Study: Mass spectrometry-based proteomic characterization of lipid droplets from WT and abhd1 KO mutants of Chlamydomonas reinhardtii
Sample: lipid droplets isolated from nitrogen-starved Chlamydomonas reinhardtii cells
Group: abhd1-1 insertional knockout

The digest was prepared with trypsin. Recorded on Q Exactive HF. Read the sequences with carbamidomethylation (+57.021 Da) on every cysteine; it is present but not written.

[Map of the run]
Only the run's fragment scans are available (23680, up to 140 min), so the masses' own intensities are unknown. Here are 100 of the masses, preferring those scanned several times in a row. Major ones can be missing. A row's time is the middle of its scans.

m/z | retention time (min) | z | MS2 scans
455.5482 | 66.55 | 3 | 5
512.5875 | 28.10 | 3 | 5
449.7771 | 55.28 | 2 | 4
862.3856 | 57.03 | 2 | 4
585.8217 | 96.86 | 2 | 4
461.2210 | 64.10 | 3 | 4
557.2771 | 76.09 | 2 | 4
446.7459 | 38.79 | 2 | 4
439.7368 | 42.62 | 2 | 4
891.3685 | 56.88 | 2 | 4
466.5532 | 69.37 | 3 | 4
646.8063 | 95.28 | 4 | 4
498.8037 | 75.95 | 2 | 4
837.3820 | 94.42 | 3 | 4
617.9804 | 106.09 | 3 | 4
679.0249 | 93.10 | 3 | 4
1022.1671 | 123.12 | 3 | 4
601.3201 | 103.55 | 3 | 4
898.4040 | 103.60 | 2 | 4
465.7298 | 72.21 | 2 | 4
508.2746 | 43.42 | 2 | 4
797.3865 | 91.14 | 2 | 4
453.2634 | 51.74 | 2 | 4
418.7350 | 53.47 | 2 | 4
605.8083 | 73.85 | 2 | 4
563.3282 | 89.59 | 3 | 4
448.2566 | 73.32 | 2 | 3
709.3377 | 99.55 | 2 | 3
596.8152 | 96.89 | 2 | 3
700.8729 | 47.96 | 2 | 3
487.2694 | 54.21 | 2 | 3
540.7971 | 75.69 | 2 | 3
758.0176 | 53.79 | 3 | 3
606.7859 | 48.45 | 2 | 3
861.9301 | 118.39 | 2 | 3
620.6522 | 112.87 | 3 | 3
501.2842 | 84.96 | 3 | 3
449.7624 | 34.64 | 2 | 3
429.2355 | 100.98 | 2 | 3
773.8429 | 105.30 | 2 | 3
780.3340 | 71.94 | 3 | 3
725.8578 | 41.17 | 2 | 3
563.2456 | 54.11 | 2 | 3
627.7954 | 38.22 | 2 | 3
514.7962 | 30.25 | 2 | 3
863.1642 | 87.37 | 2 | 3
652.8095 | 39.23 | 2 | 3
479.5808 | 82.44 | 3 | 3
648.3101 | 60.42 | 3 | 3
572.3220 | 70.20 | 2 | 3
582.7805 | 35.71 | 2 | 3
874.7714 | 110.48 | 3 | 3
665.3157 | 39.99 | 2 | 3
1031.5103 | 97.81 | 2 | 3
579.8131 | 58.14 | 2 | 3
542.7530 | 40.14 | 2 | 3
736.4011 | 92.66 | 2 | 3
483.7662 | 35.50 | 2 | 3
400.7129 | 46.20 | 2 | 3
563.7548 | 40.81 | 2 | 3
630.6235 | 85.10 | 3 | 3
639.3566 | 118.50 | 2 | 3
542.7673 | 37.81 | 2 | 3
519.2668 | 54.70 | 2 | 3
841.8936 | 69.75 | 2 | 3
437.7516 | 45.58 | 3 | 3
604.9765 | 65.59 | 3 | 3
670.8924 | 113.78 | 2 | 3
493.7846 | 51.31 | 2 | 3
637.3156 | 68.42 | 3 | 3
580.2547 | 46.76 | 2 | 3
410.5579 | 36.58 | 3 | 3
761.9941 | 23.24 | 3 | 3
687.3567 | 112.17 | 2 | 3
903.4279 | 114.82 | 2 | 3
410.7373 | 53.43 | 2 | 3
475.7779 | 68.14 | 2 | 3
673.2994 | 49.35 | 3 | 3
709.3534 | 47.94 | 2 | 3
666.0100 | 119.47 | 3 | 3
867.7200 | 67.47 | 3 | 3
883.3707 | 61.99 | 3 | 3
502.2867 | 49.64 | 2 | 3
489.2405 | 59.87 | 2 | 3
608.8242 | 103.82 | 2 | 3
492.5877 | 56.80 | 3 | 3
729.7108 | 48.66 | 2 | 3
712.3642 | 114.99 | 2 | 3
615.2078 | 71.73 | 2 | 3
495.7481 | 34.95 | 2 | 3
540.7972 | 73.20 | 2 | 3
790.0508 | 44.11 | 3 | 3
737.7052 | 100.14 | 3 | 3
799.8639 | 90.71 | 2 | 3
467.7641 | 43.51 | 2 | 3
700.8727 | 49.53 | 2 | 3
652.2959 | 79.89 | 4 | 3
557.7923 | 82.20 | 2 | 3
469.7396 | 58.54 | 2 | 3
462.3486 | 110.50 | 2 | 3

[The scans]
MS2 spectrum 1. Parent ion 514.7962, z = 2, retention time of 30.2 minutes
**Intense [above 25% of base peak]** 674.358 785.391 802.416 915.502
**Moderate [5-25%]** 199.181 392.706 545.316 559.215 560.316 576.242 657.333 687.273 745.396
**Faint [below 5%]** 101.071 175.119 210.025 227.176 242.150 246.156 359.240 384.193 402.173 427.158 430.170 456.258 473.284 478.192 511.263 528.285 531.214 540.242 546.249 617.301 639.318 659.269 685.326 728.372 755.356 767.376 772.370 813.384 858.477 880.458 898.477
Interpretation: ILQNSNLAR
Chance of being right: 0.99
Peak annotations:
- y7, 802.416
- y6, 674.358
- y7-NH3, 785.391
- y8, 915.502
- y5, 560.316
- y7-H2O++, 392.706
- y6-NH3, 657.333
- a2, 199.181
- y4, 473.284
- y8-NH3, 898.477
- b2, 227.176
- y3, 359.240
- y1, 175.119
- y2, 246.156
- int(LQ), 242.150
- y4-NH3, 456.258
- Imm-Q, 101.071

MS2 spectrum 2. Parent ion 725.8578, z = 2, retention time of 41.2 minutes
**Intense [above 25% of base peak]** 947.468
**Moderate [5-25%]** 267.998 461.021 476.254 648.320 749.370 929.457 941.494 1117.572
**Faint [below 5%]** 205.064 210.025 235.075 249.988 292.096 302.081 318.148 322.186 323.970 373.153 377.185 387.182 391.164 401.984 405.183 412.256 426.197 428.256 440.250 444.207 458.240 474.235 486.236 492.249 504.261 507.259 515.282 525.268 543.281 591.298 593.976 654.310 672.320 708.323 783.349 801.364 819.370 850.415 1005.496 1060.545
Interpretation: VSM(+15.99)GLPTTGSVEEK
Chance of being right: 0.99
Peak annotations:
- b10, 947.468
- y11, 1117.572
- y7, 749.370
- y6, 648.320
- y8, 850.415
- int(SM(+15.99)GL), 405.183
- b4, 391.164
- int(SM(+15.99)G), 292.096
- y10, 1060.545
- int(M(+15.99)GL), 318.148
- y5, 591.298
- y4, 504.261
- b5-H2O, 486.236
- y3-H2O, 387.182
- int(PTTGS), 444.207
- int(PTTGSV), 543.281
- y9++, 474.235
- b5-CH4SO, 440.250
- int(M(+15.99)G), 205.064
- b4-H2O, 373.153
- int(SM(+15.99)), 235.075

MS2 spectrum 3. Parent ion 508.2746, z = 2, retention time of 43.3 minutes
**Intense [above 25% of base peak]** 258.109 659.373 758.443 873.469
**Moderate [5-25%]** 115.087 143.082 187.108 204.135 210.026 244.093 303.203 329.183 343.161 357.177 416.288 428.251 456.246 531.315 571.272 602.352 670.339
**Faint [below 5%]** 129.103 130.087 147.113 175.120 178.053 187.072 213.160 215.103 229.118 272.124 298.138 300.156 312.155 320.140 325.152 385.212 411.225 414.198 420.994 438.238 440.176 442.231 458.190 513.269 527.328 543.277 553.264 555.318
Interpretation: AADVGADLVGK
Chance of being right: 0.99
Peak annotations:
- y7, 659.373
- y9, 873.469
- b3, 258.109
- y8, 758.443
- b4, 357.177
- a4, 329.183
- y3, 303.203
- y2-NH3, 187.108
- y6, 602.352
- b2, 143.082
- y4, 416.288
- y2, 204.135
- y5, 531.315
- int(GAD), 244.093
- a2, 115.087
- int(ADVG), 343.161
- b5, 414.198
- y1-H2O, 129.103
- int(DLVG), 385.212
- int(DV), 215.103
- int(ADL), 300.156
- int(DVG), 272.124
- y1, 147.113
- int(DL), 229.118
- int(AD), 187.072
- int(LV), 213.160
- y1-NH3, 130.087

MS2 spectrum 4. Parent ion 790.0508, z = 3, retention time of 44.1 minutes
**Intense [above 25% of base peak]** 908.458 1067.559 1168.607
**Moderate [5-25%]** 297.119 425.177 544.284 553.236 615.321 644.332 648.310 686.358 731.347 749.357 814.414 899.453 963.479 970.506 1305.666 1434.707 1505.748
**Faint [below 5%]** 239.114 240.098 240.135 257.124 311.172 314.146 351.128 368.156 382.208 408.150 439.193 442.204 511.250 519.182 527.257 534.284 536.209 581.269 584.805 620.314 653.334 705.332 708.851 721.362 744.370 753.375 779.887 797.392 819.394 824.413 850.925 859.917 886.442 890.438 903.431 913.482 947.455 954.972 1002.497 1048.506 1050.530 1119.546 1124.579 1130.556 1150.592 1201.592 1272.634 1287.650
Interpretation: (-17.03)-QGQQQPAAAAEHTPGVQAAPTGNR
Chance of being right: 0.99
Peak annotations:
- y11, 1067.559
- y19++, 908.458
- y12, 1168.607
- y13, 1305.666
- y19-H2O++, 899.453
- y5, 544.284
- b3, 297.119
- y8, 814.414
- b4, 425.177
- y14, 1434.707
- b5, 553.236
- y7, 686.358
- y20-H2O++, 963.479
- y15, 1505.748
- y10, 970.506
- y6, 615.321
- y13-H2O++, 644.332
- y11-NH3, 1050.530
- int(GQQ), 314.146
- int(PAAAAE), 511.250
- b4-NH3, 408.150
- y16-H2O++, 779.887
- y13-H2O, 1287.650
- b5-NH3, 536.209
- y17++, 824.413
- y12-H2O, 1150.592
- int(GQQQ), 442.204
- int(QQ), 257.124
- y15-H2O++, 744.370
- y11++, 534.284
- y13++, 653.334
- int(EHT), 368.156
- int(PGVQ), 382.208
- y9, 913.482
- int(HT), 239.114
- y15++, 753.375
- y5-NH3, 527.257
- y8-NH3, 797.392
- int(PAAA), 311.172
- y18-H2O++, 850.925
- int(AEHT), 439.193
- y14-H2O++, 708.851
- y12++, 584.805
- int(PAA), 240.135

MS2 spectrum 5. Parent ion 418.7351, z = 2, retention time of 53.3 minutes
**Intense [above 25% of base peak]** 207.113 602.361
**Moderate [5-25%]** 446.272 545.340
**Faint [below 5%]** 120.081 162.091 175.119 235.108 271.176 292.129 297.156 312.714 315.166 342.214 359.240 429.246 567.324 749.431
Interpretation: SFGVSAIR
Chance of being right: 0.99
Peak annotations:
- y6, 602.361
- a2, 207.113
- y4, 446.272
- y5, 545.340
- b3, 292.129
- b2, 235.108
- y1, 175.119
- Imm-F, 120.081
- y2-NH3, 271.176
- y7, 749.431
- y4-NH3, 429.246
- y3, 359.240
- int(GVSA), 315.166
- y3-NH3, 342.214

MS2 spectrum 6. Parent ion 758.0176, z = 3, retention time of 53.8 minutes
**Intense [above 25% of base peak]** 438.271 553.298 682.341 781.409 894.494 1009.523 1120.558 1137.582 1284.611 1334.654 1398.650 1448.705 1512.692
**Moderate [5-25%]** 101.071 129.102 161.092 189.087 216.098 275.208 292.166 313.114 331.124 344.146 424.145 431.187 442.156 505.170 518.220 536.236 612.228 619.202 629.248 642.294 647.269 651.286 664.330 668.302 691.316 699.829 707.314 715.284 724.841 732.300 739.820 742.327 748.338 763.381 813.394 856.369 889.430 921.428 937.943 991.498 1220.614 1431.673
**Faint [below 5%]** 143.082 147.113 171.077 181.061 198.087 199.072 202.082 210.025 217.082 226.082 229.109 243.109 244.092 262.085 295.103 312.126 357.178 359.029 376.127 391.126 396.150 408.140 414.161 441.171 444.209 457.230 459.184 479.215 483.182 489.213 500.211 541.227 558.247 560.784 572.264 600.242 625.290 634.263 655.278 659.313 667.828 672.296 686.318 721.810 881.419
Interpretation: TSQNSELNNM(+15.99)QDLVEDYKK
Chance of being right: 0.99
Peak annotations:
- y8, 1009.523
- y5, 682.341
- y6, 781.409
- y7, 894.494
- y9, 1137.582
- y9-NH3, 1120.558
- y12, 1512.692
- y4, 553.298
- y12-CH4SO, 1448.705
- y10, 1284.611
- y3, 438.271
- y11, 1398.650
- y11-CH4SO, 1334.654
- y10-CH4SO, 1220.614
- y13++, 813.394
- y5-H2O, 664.330
- y11++, 699.829
- y8-H2O, 991.498
- y2, 275.208
- y12-NH3++, 748.338
- int(NSE-H2O), 313.114
- a2, 161.092
- int(YK), 292.166
- y15++, 921.428
- y1-H2O, 129.102
- b2, 189.087
- int(NSE), 331.124
- int(EDYK), 536.236
- b7-H2O, 742.327
- b8-H2O, 856.369
- y15-CH4SO++, 889.430
- b6-H2O, 629.248
- b6, 647.269
- int(NM(+15.99)QD), 505.170
- int(VED), 344.146
- int(SQ), 216.098
- y11-NH3++, 691.316
- Imm-Q, 101.071
- b5, 518.220
- b4, 431.187
- b5-H2O, 500.211
- int(NS), 202.082
- int(M(+15.99)QD), 391.126
- int(QN), 243.109
- b4-NH3, 414.161
- int(NSEL), 444.209
- int(NNM(+15.99)), 376.127
- y1, 147.113
- y9-NH3++, 560.784
- int(SE), 217.082
- int(DLVE), 457.230
- int(LNNM(+15.99)), 489.213
- int(SQ-H2O), 198.087
- b2-H2O, 171.077
- int(SE-H2O), 199.072
- y11-CH4SO++, 667.828
- int(ELN), 357.178
- int(QNSE), 459.184
- int(EDY), 408.140
- int(QD), 244.092
- int(NM(+15.99)), 262.085

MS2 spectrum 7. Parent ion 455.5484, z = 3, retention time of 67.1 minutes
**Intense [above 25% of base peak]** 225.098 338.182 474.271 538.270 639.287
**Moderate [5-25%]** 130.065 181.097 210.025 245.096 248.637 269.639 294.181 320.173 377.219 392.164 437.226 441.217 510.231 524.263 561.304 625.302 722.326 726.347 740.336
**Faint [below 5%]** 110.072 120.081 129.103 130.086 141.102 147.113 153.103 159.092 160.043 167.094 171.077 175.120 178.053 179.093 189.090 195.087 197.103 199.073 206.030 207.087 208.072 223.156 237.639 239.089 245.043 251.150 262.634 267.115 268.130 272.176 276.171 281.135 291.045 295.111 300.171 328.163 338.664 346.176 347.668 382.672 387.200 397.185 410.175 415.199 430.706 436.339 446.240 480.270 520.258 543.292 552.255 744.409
Interpretation: SHIWDTSPM(+15.99)FK
Chance of being right: 0.99
Peak annotations:
- y4, 538.270
- y4-CH4SO, 474.271
- b3, 338.182
- b2, 225.098
- b5, 639.287
- y5, 625.302
- b6-H2O, 722.326
- y5-CH4SO, 561.304
- y2, 294.181
- y3, 441.217
- int(PM(+15.99)), 245.096
- y3-CH4SO, 377.219
- b4, 524.263
- y4++, 269.639
- b6, 740.336
- int(HIW), 437.226
- y6, 726.347
- int(PM(+15.99)F), 392.164
- b3-H2O, 320.173
- y4-H2O, 520.258
- int(HIWD), 552.255
- int(IWD), 415.199
- Imm-W, 159.092
- y4-CH4SO++, 237.639
- y1-H2O, 129.103
- int(IW), 300.171
- a2, 197.103
- int(M(+15.99)F-CO), 267.115
- y1, 147.113
- int(IW-CO), 272.176
- y2-H2O, 276.171
- Imm-F, 120.081
- int(HI), 251.150
- Imm-H, 110.072
- int(HI-CO), 223.156
- b2-H2O, 207.087
- y1-NH3, 130.086
- b4++, 262.634
- int(M(+15.99)F), 295.111

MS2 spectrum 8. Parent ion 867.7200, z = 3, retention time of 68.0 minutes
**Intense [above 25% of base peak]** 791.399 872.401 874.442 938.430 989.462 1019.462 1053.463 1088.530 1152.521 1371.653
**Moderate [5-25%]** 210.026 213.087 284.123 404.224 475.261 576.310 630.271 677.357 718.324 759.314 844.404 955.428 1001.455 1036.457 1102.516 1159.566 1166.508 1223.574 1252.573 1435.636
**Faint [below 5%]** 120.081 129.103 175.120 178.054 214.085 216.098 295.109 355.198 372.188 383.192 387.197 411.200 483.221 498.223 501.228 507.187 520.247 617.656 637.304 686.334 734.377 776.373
Interpretation: NEKEEELFM(+15.99)PDAVDM(+15.99)NTTATQR
Chance of being right: 0.99
Peak annotations:
- y13-CH4SO, 1371.653
- y9-CH4SO, 989.462
- y9, 1053.463
- b7, 872.401
- y10-CH4SO, 1088.530
- y10, 1152.521
- y8-CH4SO, 874.442
- y7, 791.399
- y8, 938.430
- b8, 1019.462
- y13, 1435.636
- b9, 1166.508
- y5, 576.310
- y6, 677.357
- b6, 759.314
- y13++, 718.324
- y11, 1223.574
- int(PDA), 284.123
- y4, 475.261
- y11-CH4SO, 1159.566
- y3, 404.224
- int(PD), 213.087
- b8-H2O, 1001.455
- a7, 844.404
- b5, 630.271
- Imm-F, 120.081
- b4, 501.228
- int(FM(+15.99)PD), 507.187
- y1, 175.120
- y3-NH3, 387.197
- int(PDAV), 383.192
- b4-H2O, 483.221
- a2, 216.098
- b3, 372.188
- int(FM(+15.99)), 295.109

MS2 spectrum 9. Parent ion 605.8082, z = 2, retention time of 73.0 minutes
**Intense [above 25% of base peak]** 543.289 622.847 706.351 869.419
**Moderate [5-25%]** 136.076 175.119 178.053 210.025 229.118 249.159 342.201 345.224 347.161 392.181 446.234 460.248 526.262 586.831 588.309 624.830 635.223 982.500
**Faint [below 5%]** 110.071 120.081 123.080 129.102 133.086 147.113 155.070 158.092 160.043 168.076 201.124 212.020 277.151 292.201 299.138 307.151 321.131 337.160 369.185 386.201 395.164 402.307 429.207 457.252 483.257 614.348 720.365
Interpretation: LDLYYPPSSR
Chance of being right: 0.99
Peak annotations:
- y5, 543.289
- y6, 706.351
- y7, 869.419
- y5-NH3, 526.262
- y8, 982.500
- b2, 229.118
- int(DLY), 392.181
- y1, 175.119
- y4, 446.234
- b3, 342.201
- Imm-Y, 136.076
- a2, 201.124
- y4-NH3, 429.207
- y1-NH3, 158.092

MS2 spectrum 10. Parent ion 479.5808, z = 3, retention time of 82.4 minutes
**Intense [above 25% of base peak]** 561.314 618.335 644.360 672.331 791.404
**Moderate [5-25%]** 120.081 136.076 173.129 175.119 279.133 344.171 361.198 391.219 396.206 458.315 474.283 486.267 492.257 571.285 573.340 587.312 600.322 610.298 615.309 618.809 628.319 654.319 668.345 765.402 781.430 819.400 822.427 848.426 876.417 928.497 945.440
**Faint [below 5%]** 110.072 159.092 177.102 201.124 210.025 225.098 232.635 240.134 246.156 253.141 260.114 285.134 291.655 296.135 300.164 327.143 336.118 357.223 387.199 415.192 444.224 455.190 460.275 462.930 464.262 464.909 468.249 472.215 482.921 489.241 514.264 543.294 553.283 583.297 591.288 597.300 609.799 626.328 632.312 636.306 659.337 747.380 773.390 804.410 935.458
Interpretation: TVREEGFGSLWR
Chance of being right: 0.99
Peak annotations:
- y5, 618.335
- b6, 672.331
- y4, 561.314
- a7, 791.404
- y2, 361.198
- b5, 615.309
- y3, 474.283
- y5-H2O, 600.322
- Imm-F, 120.081
- a5, 587.312
- y10++, 618.809
- b8, 876.417
- b7, 819.400
- b6-H2O, 654.319
- y11++, 668.345
- y2-NH3, 344.171
- y6, 765.402
- y7, 822.427
- y1, 175.119
- a2, 173.129
- a8, 848.426
- b9-H2O, 945.440
- y10-NH3++, 610.298
- b4, 486.267
- int(SLW), 387.199
- y11-H2O++, 659.337
- int(REEG), 472.215
- Imm-W, 159.092
- b3, 357.223
- y10-H2O++, 609.799
- b5-H2O, 597.300
- y7-H2O, 804.410
- int(REE), 415.192
- int(VREE), 514.264
- int(GSLW), 444.224
- b2, 201.124

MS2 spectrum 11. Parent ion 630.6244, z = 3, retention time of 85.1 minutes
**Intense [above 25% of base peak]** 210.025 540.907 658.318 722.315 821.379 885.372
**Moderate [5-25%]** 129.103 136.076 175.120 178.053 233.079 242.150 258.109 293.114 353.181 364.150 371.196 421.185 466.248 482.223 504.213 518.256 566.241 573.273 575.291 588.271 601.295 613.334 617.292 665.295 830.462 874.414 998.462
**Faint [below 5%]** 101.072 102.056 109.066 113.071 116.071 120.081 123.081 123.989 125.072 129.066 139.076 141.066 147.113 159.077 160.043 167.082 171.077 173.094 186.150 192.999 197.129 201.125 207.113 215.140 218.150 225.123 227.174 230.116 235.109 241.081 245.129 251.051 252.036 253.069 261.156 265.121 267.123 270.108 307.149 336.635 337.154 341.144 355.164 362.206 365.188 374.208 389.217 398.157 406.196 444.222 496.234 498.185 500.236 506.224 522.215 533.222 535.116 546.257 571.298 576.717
Interpretation: GTAYELQEIYGM(+15.99)EQNK
Chance of being right: 0.99
Peak annotations:
- y7, 885.372
- y6, 722.315
- y7-CH4SO, 821.379
- y6-CH4SO, 658.318
- Imm-Y, 136.076
- y4, 518.256
- y8, 998.462
- int(ELQ), 371.196
- b6-H2O, 617.292
- int(AYE), 364.150
- y5-CH4SO, 601.295
- b5-H2O, 504.213
- y5, 665.295
- y1-H2O, 129.103
- int(ELQ-H2O), 353.181
- int(YEL), 406.196
- b5, 522.215
- b2-H2O, 141.066
- y3, 389.217
- y1, 147.113
- y2, 261.156
- int(ELQE), 500.236
- b2, 159.077
- b3, 230.116
- Imm-E, 102.056
- Imm-Q, 101.072

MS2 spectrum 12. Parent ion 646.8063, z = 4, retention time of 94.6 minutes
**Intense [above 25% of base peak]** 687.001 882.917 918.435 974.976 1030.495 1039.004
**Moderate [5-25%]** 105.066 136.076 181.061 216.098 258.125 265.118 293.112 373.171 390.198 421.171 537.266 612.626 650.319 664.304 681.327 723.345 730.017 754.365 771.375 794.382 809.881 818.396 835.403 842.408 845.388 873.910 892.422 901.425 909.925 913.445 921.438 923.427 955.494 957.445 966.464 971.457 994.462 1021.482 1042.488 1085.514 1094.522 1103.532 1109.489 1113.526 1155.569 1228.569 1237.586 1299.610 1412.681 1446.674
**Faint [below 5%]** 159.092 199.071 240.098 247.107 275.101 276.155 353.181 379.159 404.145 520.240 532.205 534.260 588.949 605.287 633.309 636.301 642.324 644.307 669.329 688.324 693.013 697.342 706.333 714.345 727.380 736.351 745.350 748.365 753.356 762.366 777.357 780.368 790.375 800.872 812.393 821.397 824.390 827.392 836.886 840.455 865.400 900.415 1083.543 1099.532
Interpretation: SQYEQLAEQNRKDAEAWFNEK
Chance of being right: 0.99
Peak annotations:
- y15++, 918.435
- y16++, 974.976
- y14++, 882.917
- y17-NH3++, 1030.495
- y17++, 1039.004
- y15-NH3++, 909.925
- y4, 537.266
- y5, 723.345
- y16-NH3++, 966.464
- y13++, 818.396
- y6, 794.382
- y8, 994.462
- y18++, 1103.532
- b2, 216.098
- y14-H2O++, 873.910
- y18-H2O++, 1094.522
- y13-NH3++, 809.881
- int(QYE), 421.171
- y3, 390.198
- int(YE-CO), 265.118
- int(AW), 258.125
- y12++, 754.365
- y9, 1109.489
- y7, 923.427
- int(YE), 293.112
- Imm-Y, 136.076
- y16+++, 650.319
- y15+++, 612.626
- y10, 1237.586
- y3-NH3, 373.171
- y11++, 697.342
- y19+++, 790.375
- y4-NH3, 520.240
- y17+++, 693.013
- y2, 276.155
- y14+++, 588.949
- b3, 379.159
- y6-NH3, 777.357
- b2-NH3, 199.071
- Imm-W, 159.092
- int(YE-H2O), 275.101

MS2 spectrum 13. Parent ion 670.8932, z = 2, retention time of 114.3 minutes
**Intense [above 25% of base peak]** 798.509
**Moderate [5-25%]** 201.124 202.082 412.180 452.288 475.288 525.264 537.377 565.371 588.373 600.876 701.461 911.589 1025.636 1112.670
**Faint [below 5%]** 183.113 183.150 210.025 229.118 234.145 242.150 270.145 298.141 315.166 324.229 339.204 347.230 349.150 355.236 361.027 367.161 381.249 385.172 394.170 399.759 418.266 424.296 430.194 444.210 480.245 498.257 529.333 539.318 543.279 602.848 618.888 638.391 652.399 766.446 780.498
Interpretation: EVSNLPLIGAISK
Chance of being right: 0.99
Peak annotations:
- y8, 798.509
- y11, 1112.670
- y5, 475.288
- int(PLIGA), 452.288
- y6, 588.373
- a2, 201.124
- int(PLIGAI), 565.371
- y9, 911.589
- b5-H2O, 525.264
- y7, 701.461
- int(SN), 202.082
- b4-H2O, 412.180
- y10, 1025.636
- b5, 543.279
- y2, 234.145
- b3-H2O, 298.141
- b2, 229.118
- y3, 347.230
- int(LPL), 324.229
- int(SNL), 315.166
- y4, 418.266
- int(PLIG), 381.249
- b4, 430.194
- y8++, 399.759
- int(LIGA), 355.236
- y8-H2O, 780.498
- int(IGA), 242.150

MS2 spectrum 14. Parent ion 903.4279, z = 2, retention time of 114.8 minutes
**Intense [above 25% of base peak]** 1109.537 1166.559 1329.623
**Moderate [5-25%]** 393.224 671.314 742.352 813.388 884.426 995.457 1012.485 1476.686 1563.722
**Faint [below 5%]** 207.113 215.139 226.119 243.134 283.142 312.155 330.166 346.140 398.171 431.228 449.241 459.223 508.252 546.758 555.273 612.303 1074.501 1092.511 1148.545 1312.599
Interpretation: LESFYGPQAAAYDAFR
Chance of being right: 0.99
Peak annotations:
- y11, 1166.559
- y10, 1109.537
- y12, 1329.623
- y8, 884.426
- y7, 813.388
- y14, 1563.722
- y6, 742.352
- y3, 393.224
- y13, 1476.686
- y9, 1012.485
- y9-NH3, 995.457
- y5, 671.314
- y11-H2O, 1148.545
- b2, 243.134
- b3, 330.166
- b3-H2O, 312.155
- y4, 508.252
- y10++, 555.273
- y12-NH3, 1312.599
- y10-NH3, 1092.511
- a2, 215.139
- int(GPQ), 283.142
- b4-H2O, 459.223
- y10-NH3++, 546.758
- int(SFY), 398.171
- int(PQ), 226.119

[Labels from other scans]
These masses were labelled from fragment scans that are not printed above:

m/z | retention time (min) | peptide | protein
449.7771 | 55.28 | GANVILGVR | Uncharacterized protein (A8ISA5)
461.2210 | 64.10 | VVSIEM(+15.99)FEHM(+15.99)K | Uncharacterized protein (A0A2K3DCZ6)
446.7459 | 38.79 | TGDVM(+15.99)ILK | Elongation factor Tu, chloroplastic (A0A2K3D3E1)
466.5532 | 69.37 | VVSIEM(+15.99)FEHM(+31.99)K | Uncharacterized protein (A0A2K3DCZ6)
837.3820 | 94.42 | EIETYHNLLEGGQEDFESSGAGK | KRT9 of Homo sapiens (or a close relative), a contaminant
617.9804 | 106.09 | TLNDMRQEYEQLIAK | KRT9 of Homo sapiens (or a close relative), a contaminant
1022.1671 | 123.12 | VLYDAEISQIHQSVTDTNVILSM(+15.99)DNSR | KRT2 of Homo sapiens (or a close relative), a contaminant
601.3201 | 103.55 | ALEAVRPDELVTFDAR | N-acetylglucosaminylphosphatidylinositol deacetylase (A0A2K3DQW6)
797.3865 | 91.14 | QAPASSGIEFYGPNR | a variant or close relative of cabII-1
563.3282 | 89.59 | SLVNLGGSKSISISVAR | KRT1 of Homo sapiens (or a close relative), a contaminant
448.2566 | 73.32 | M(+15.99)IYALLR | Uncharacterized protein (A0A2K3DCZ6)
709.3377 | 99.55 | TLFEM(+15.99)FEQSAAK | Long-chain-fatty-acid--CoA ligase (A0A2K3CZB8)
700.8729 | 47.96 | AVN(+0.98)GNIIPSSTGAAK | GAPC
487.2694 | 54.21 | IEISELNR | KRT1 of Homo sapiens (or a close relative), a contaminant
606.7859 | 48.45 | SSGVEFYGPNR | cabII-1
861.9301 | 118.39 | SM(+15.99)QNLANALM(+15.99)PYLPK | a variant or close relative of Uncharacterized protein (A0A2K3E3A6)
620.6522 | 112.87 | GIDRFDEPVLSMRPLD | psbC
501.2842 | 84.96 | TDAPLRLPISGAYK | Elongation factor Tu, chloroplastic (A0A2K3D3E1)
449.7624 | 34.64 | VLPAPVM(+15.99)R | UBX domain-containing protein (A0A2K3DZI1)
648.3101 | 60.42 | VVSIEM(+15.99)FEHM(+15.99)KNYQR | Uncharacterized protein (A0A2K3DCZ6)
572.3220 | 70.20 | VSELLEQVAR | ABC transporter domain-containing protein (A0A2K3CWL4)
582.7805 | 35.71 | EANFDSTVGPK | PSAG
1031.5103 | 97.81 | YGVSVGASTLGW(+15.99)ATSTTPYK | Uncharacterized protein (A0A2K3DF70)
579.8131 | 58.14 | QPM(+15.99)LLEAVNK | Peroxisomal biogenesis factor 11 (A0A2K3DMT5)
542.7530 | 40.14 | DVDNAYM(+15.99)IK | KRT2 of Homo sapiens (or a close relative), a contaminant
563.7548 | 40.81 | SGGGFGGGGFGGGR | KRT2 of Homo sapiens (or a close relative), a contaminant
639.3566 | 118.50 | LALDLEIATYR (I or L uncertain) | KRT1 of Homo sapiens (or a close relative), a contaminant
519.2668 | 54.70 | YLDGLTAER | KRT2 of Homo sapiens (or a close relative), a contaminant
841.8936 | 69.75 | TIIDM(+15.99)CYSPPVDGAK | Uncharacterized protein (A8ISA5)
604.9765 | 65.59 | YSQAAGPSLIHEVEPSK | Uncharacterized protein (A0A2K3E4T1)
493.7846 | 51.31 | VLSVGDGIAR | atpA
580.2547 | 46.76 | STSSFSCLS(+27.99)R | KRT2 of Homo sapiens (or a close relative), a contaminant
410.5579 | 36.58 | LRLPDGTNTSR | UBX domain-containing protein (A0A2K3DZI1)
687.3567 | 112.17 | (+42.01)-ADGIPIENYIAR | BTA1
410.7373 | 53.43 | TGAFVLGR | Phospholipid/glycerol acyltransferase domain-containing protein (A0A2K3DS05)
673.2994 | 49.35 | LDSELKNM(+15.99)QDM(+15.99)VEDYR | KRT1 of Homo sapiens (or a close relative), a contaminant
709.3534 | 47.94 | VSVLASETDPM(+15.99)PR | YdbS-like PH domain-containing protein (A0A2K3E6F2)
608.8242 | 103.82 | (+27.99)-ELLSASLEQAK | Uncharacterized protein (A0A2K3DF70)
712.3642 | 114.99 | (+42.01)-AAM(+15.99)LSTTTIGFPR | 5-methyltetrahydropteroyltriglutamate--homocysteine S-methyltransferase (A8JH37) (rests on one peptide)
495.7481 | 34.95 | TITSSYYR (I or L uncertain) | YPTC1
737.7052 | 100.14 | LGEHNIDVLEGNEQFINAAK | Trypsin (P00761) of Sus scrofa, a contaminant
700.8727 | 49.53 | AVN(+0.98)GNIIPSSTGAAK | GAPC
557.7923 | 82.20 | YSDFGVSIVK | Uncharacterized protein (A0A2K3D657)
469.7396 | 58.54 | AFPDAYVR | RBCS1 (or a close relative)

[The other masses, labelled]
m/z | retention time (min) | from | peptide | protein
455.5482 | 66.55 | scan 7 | SHIWDTSPM(+15.99)FK | Uncharacterized protein (A8ISA5)
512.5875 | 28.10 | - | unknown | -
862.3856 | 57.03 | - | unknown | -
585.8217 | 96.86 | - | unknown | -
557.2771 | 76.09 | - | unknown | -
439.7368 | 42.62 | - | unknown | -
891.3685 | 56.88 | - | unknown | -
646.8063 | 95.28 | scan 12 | SQYEQLAEQNRKDAEAWFNEK | KRT10 of Homo sapiens (or a close relative), a contaminant
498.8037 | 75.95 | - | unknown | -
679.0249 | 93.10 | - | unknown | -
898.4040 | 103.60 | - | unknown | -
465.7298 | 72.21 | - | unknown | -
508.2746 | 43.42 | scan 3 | AADVGADLVGK | H(+)-exporting diphosphatase (A8J0B0)
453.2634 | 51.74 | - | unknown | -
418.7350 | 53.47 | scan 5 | SFGVSAIR | Glycoside hydrolase (A0A2K3DX29)
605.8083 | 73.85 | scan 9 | LDLYYPPSSR | protein-S-isoprenylcysteine alpha-carbonyl methylesterase (A0A2K3E3N0)
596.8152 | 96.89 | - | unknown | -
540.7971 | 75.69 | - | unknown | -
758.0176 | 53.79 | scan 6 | TSQNSELNNM(+15.99)QDLVEDYKK | KRT2 of Homo sapiens (or a close relative), a contaminant
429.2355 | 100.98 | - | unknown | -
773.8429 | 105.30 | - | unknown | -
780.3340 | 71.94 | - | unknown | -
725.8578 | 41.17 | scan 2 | VSM(+15.99)GLPTTGSVEEK | CR057 protein (Q84X74)
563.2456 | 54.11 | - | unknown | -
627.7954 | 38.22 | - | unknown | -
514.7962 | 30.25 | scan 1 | ILQNSNLAR | LAO1
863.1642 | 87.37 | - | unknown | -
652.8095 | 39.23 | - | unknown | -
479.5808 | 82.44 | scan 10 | TVREEGFGSLWR | ABT
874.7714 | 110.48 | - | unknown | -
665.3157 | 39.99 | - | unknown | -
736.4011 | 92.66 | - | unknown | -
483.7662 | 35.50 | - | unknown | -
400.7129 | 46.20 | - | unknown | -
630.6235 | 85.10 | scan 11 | GTAYELQEIYGM(+15.99)EQNK | RING-type E3 ubiquitin transferase (A8IE95)
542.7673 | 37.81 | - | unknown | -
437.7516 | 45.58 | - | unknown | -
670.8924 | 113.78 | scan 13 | EVSNLPLIGAISK | Phospholipid/glycerol acyltransferase domain-containing protein (A0A2K3CPD5)
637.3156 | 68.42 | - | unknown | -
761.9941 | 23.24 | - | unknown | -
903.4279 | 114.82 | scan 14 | LESFYGPQAAAYDAFR | BTA1
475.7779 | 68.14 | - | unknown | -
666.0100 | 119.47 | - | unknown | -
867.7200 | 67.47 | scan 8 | NEKEEELFM(+15.99)PDAVDM(+15.99)NTTATQR | YPTC5
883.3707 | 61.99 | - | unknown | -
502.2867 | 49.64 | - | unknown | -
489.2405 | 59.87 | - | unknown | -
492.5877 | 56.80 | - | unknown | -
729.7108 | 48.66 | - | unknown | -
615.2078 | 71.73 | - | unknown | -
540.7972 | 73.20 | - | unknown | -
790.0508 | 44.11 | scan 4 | (-17.03)-QGQQQPAAAAEHTPGVQAAPTGNR | Uncharacterized protein (A0A2K3DNW4)
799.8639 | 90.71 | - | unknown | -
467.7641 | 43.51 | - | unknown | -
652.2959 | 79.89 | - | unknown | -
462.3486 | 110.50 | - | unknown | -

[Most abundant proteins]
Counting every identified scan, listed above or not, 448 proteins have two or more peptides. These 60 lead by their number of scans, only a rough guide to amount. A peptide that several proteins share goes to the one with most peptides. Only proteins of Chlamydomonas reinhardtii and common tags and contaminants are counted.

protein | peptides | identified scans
Uncharacterized protein (CHLRE_09g405500v5, A0A2K3DF70) | 51 | 331
Keratin, type II cytoskeletal 1 (KRT1, P04264, Homo sapiens), a common contaminant | 71 | 269
Keratin, type I cytoskeletal 10 (KRT10, P13645, Homo sapiens), a common contaminant | 53 | 195
Keratin, type II cytoskeletal 2 epidermal (KRT2, P35908, Homo sapiens), a common contaminant | 55 | 165
Keratin, type I cytoskeletal 9 (KRT9, P35527, Homo sapiens), a common contaminant | 46 | 142
Uncharacterized protein (CHLRE_09g398700v5, A0A2K3DCZ6) | 32 | 128
Betaine lipid synthase (BTA1, Q6DN05) | 35 | 102
Uncharacterized protein (CHLRE_16g685400v5, A8ISA5) | 33 | 82
Chlorophyll a-b binding protein of LHCII type I, chloroplastic (cabII-1, P14273) | 25 | 79
Glycoside hydrolase (CHLRE_03g171050v5, A0A2K3DX29) | 29 | 77
Phospholipid/glycerol acyltransferase domain-containing protein (CHLRE_05g248150v5, A0A2K3DS05) | 24 | 74
Trypsin (P00761, Sus scrofa), a common contaminant | 10 | 64
Keratin, type II cytoskeletal 5 (KRT5, P13647, Homo sapiens), a common contaminant | 29 | 57
Keratin, type I cytoskeletal 14 (KRT14, P02533, Homo sapiens), a common contaminant | 30 | 53
ADP,ATP carrier protein (ABT, P27080) | 20 | 48
Glycerol-3-phosphate acyltransferase (CHLRE_06g273250v5, H9CTH0) | 20 | 44
Alpha-1,3/1,6-mannosyltransferase ALG2 (CHLRE_02g095147v5, A0A2K3E1V4) | 18 | 40
Elongation factor Tu, chloroplastic (CHLRE_12g498600v5, A0A2K3D3E1) | 23 | 37
Uncharacterized protein (CHLRE_06g278102v5, A0A2K3DNW4) | 6 | 30
Desmoglein-1 (DSG1, Q02413, Homo sapiens), a common contaminant | 16 | 29
Terpene cyclase/mutase family member (CHLRE_01g011100v5, A0A2K3E5J2) | 18 | 28
Ribulose bisphosphate carboxylase large chain (rbcL, P00877) | 17 | 28
3-beta hydroxysteroid dehydrogenase/isomerase domain-containing protein (CHLRE_12g518650v5, A8J664) | 14 | 28
DUF1365-domain-containing protein (CHLRE_06g269300v5, A0A2K3DN87) | 13 | 28
protein-S-isoprenylcysteine alpha-carbonyl methylesterase (CHLRE_02g119050v5, A0A2K3E3N0) | 14 | 27
Phospholipid/glycerol acyltransferase domain-containing protein (CHLRE_17g707300v5, A0A2K3CPD5) | 14 | 27
H(+)-exporting diphosphatase (CHLRE_09g394436v5, A8J0B0) | 15 | 26
Uncharacterized protein (CHLRE_03g196900v5, A8IWT7) | 12 | 26
Aconitate hydratase, mitochondrial (CHLRE_01g042750v5, A0A2K3E7I5) | 17 | 25
ATP synthase subunit alpha (atpA, Q96550) | 15 | 25
Tubulin beta-1/beta-2 chain (TUBB1, P04690) | 14 | 25
Keratin, type II cytoskeletal 6A (KRT6A, P02538, Homo sapiens), a common contaminant | 17 | 24
Flagellar associated protein (CHLRE_02g081050v5, A0A2K3E0J7) | 16 | 24
Photosystem II CP47 reaction center protein (psbB, P37255) | 14 | 24
Uncharacterized protein (CHLRE_05g241950v5, A8I528) | 13 | 23
Filaggrin-2 (FLG2, Q5D862, Homo sapiens), a common contaminant | 15 | 22
Mitochondrial substrate carrier protein (CHLRE_16g672650v5, A0A2K3CVN0) | 12 | 22
Glyceraldehyde-3-phosphate dehydrogenase, cytosolic (GAPC, P49644) | 11 | 22
3-dehydrosphinganine reductase (CHLRE_17g702750v5, A0A2K3CP34) | 11 | 22
CR057 protein (CHLRE_03g172300v5, Q84X74) | 9 | 21
YdbS-like PH domain-containing protein (CHLRE_01g025350v5, A0A2K3E6F2) | 9 | 21
L-amino acid oxidase catalytic subunit M[alpha] (LAO1, O04923) | 8 | 21
PPM-type phosphatase domain-containing protein (CHLRE_04g212300v5, A0A2K3DTX8) | 15 | 20
Keratin, type I cytoskeletal 16 (KRT16, P08779, Homo sapiens), a common contaminant | 11 | 19
Uncharacterized protein (CHLRE_02g115900v5, A0A2K3E3A6) | 10 | 19
UBX domain-containing protein (CHLRE_03g200100v5, A0A2K3DZI1) | 9 | 19
GTP-binding protein YPTC1 (YPTC1, Q39571) | 8 | 19
Photosystem I P700 chlorophyll a apoprotein A1 (psaA, P12154) | 8 | 19
Serine aminopeptidase S33 domain-containing protein (CHLRE_17g718600v5, A0A2K3CQ50) | 8 | 19
Peroxisomal biogenesis factor 11 (CHLRE_06g263300v5, A0A2K3DMT5) | 5 | 19
Long-chain-fatty-acid--CoA ligase (CHLRE_03g182050v5, A8JH58) | 12 | 18
Acetyl-coenzyme A synthetase (CHLRE_07g353450v5, A8JFR9) | 11 | 18
Albumin (ALB, P02768, Homo sapiens), a common contaminant | 12 | 17
RING-type E3 ubiquitin transferase (CHLRE_03g173900v5, A8IE95) | 10 | 17
Phospholipid/glycerol acyltransferase domain-containing protein (CHLRE_10g460350v5, A0A2K3DBU6) | 9 | 17
formate C-acetyltransferase (CHLRE_01g044800v5, A0A2K3E7P1) | 13 | 16
Long-chain-fatty-acid--CoA ligase (CHLRE_13g566650v5, A0A2K3CZB8) | 12 | 16
Ras-related protein YPTC6 (YPTC6, Q39572) | 11 | 16
Uncharacterized protein (CHLRE_01g013700v5, A8HPF4) | 11 | 16
Photosystem II CP43 reaction center protein (psbC, P10898) | 9 | 16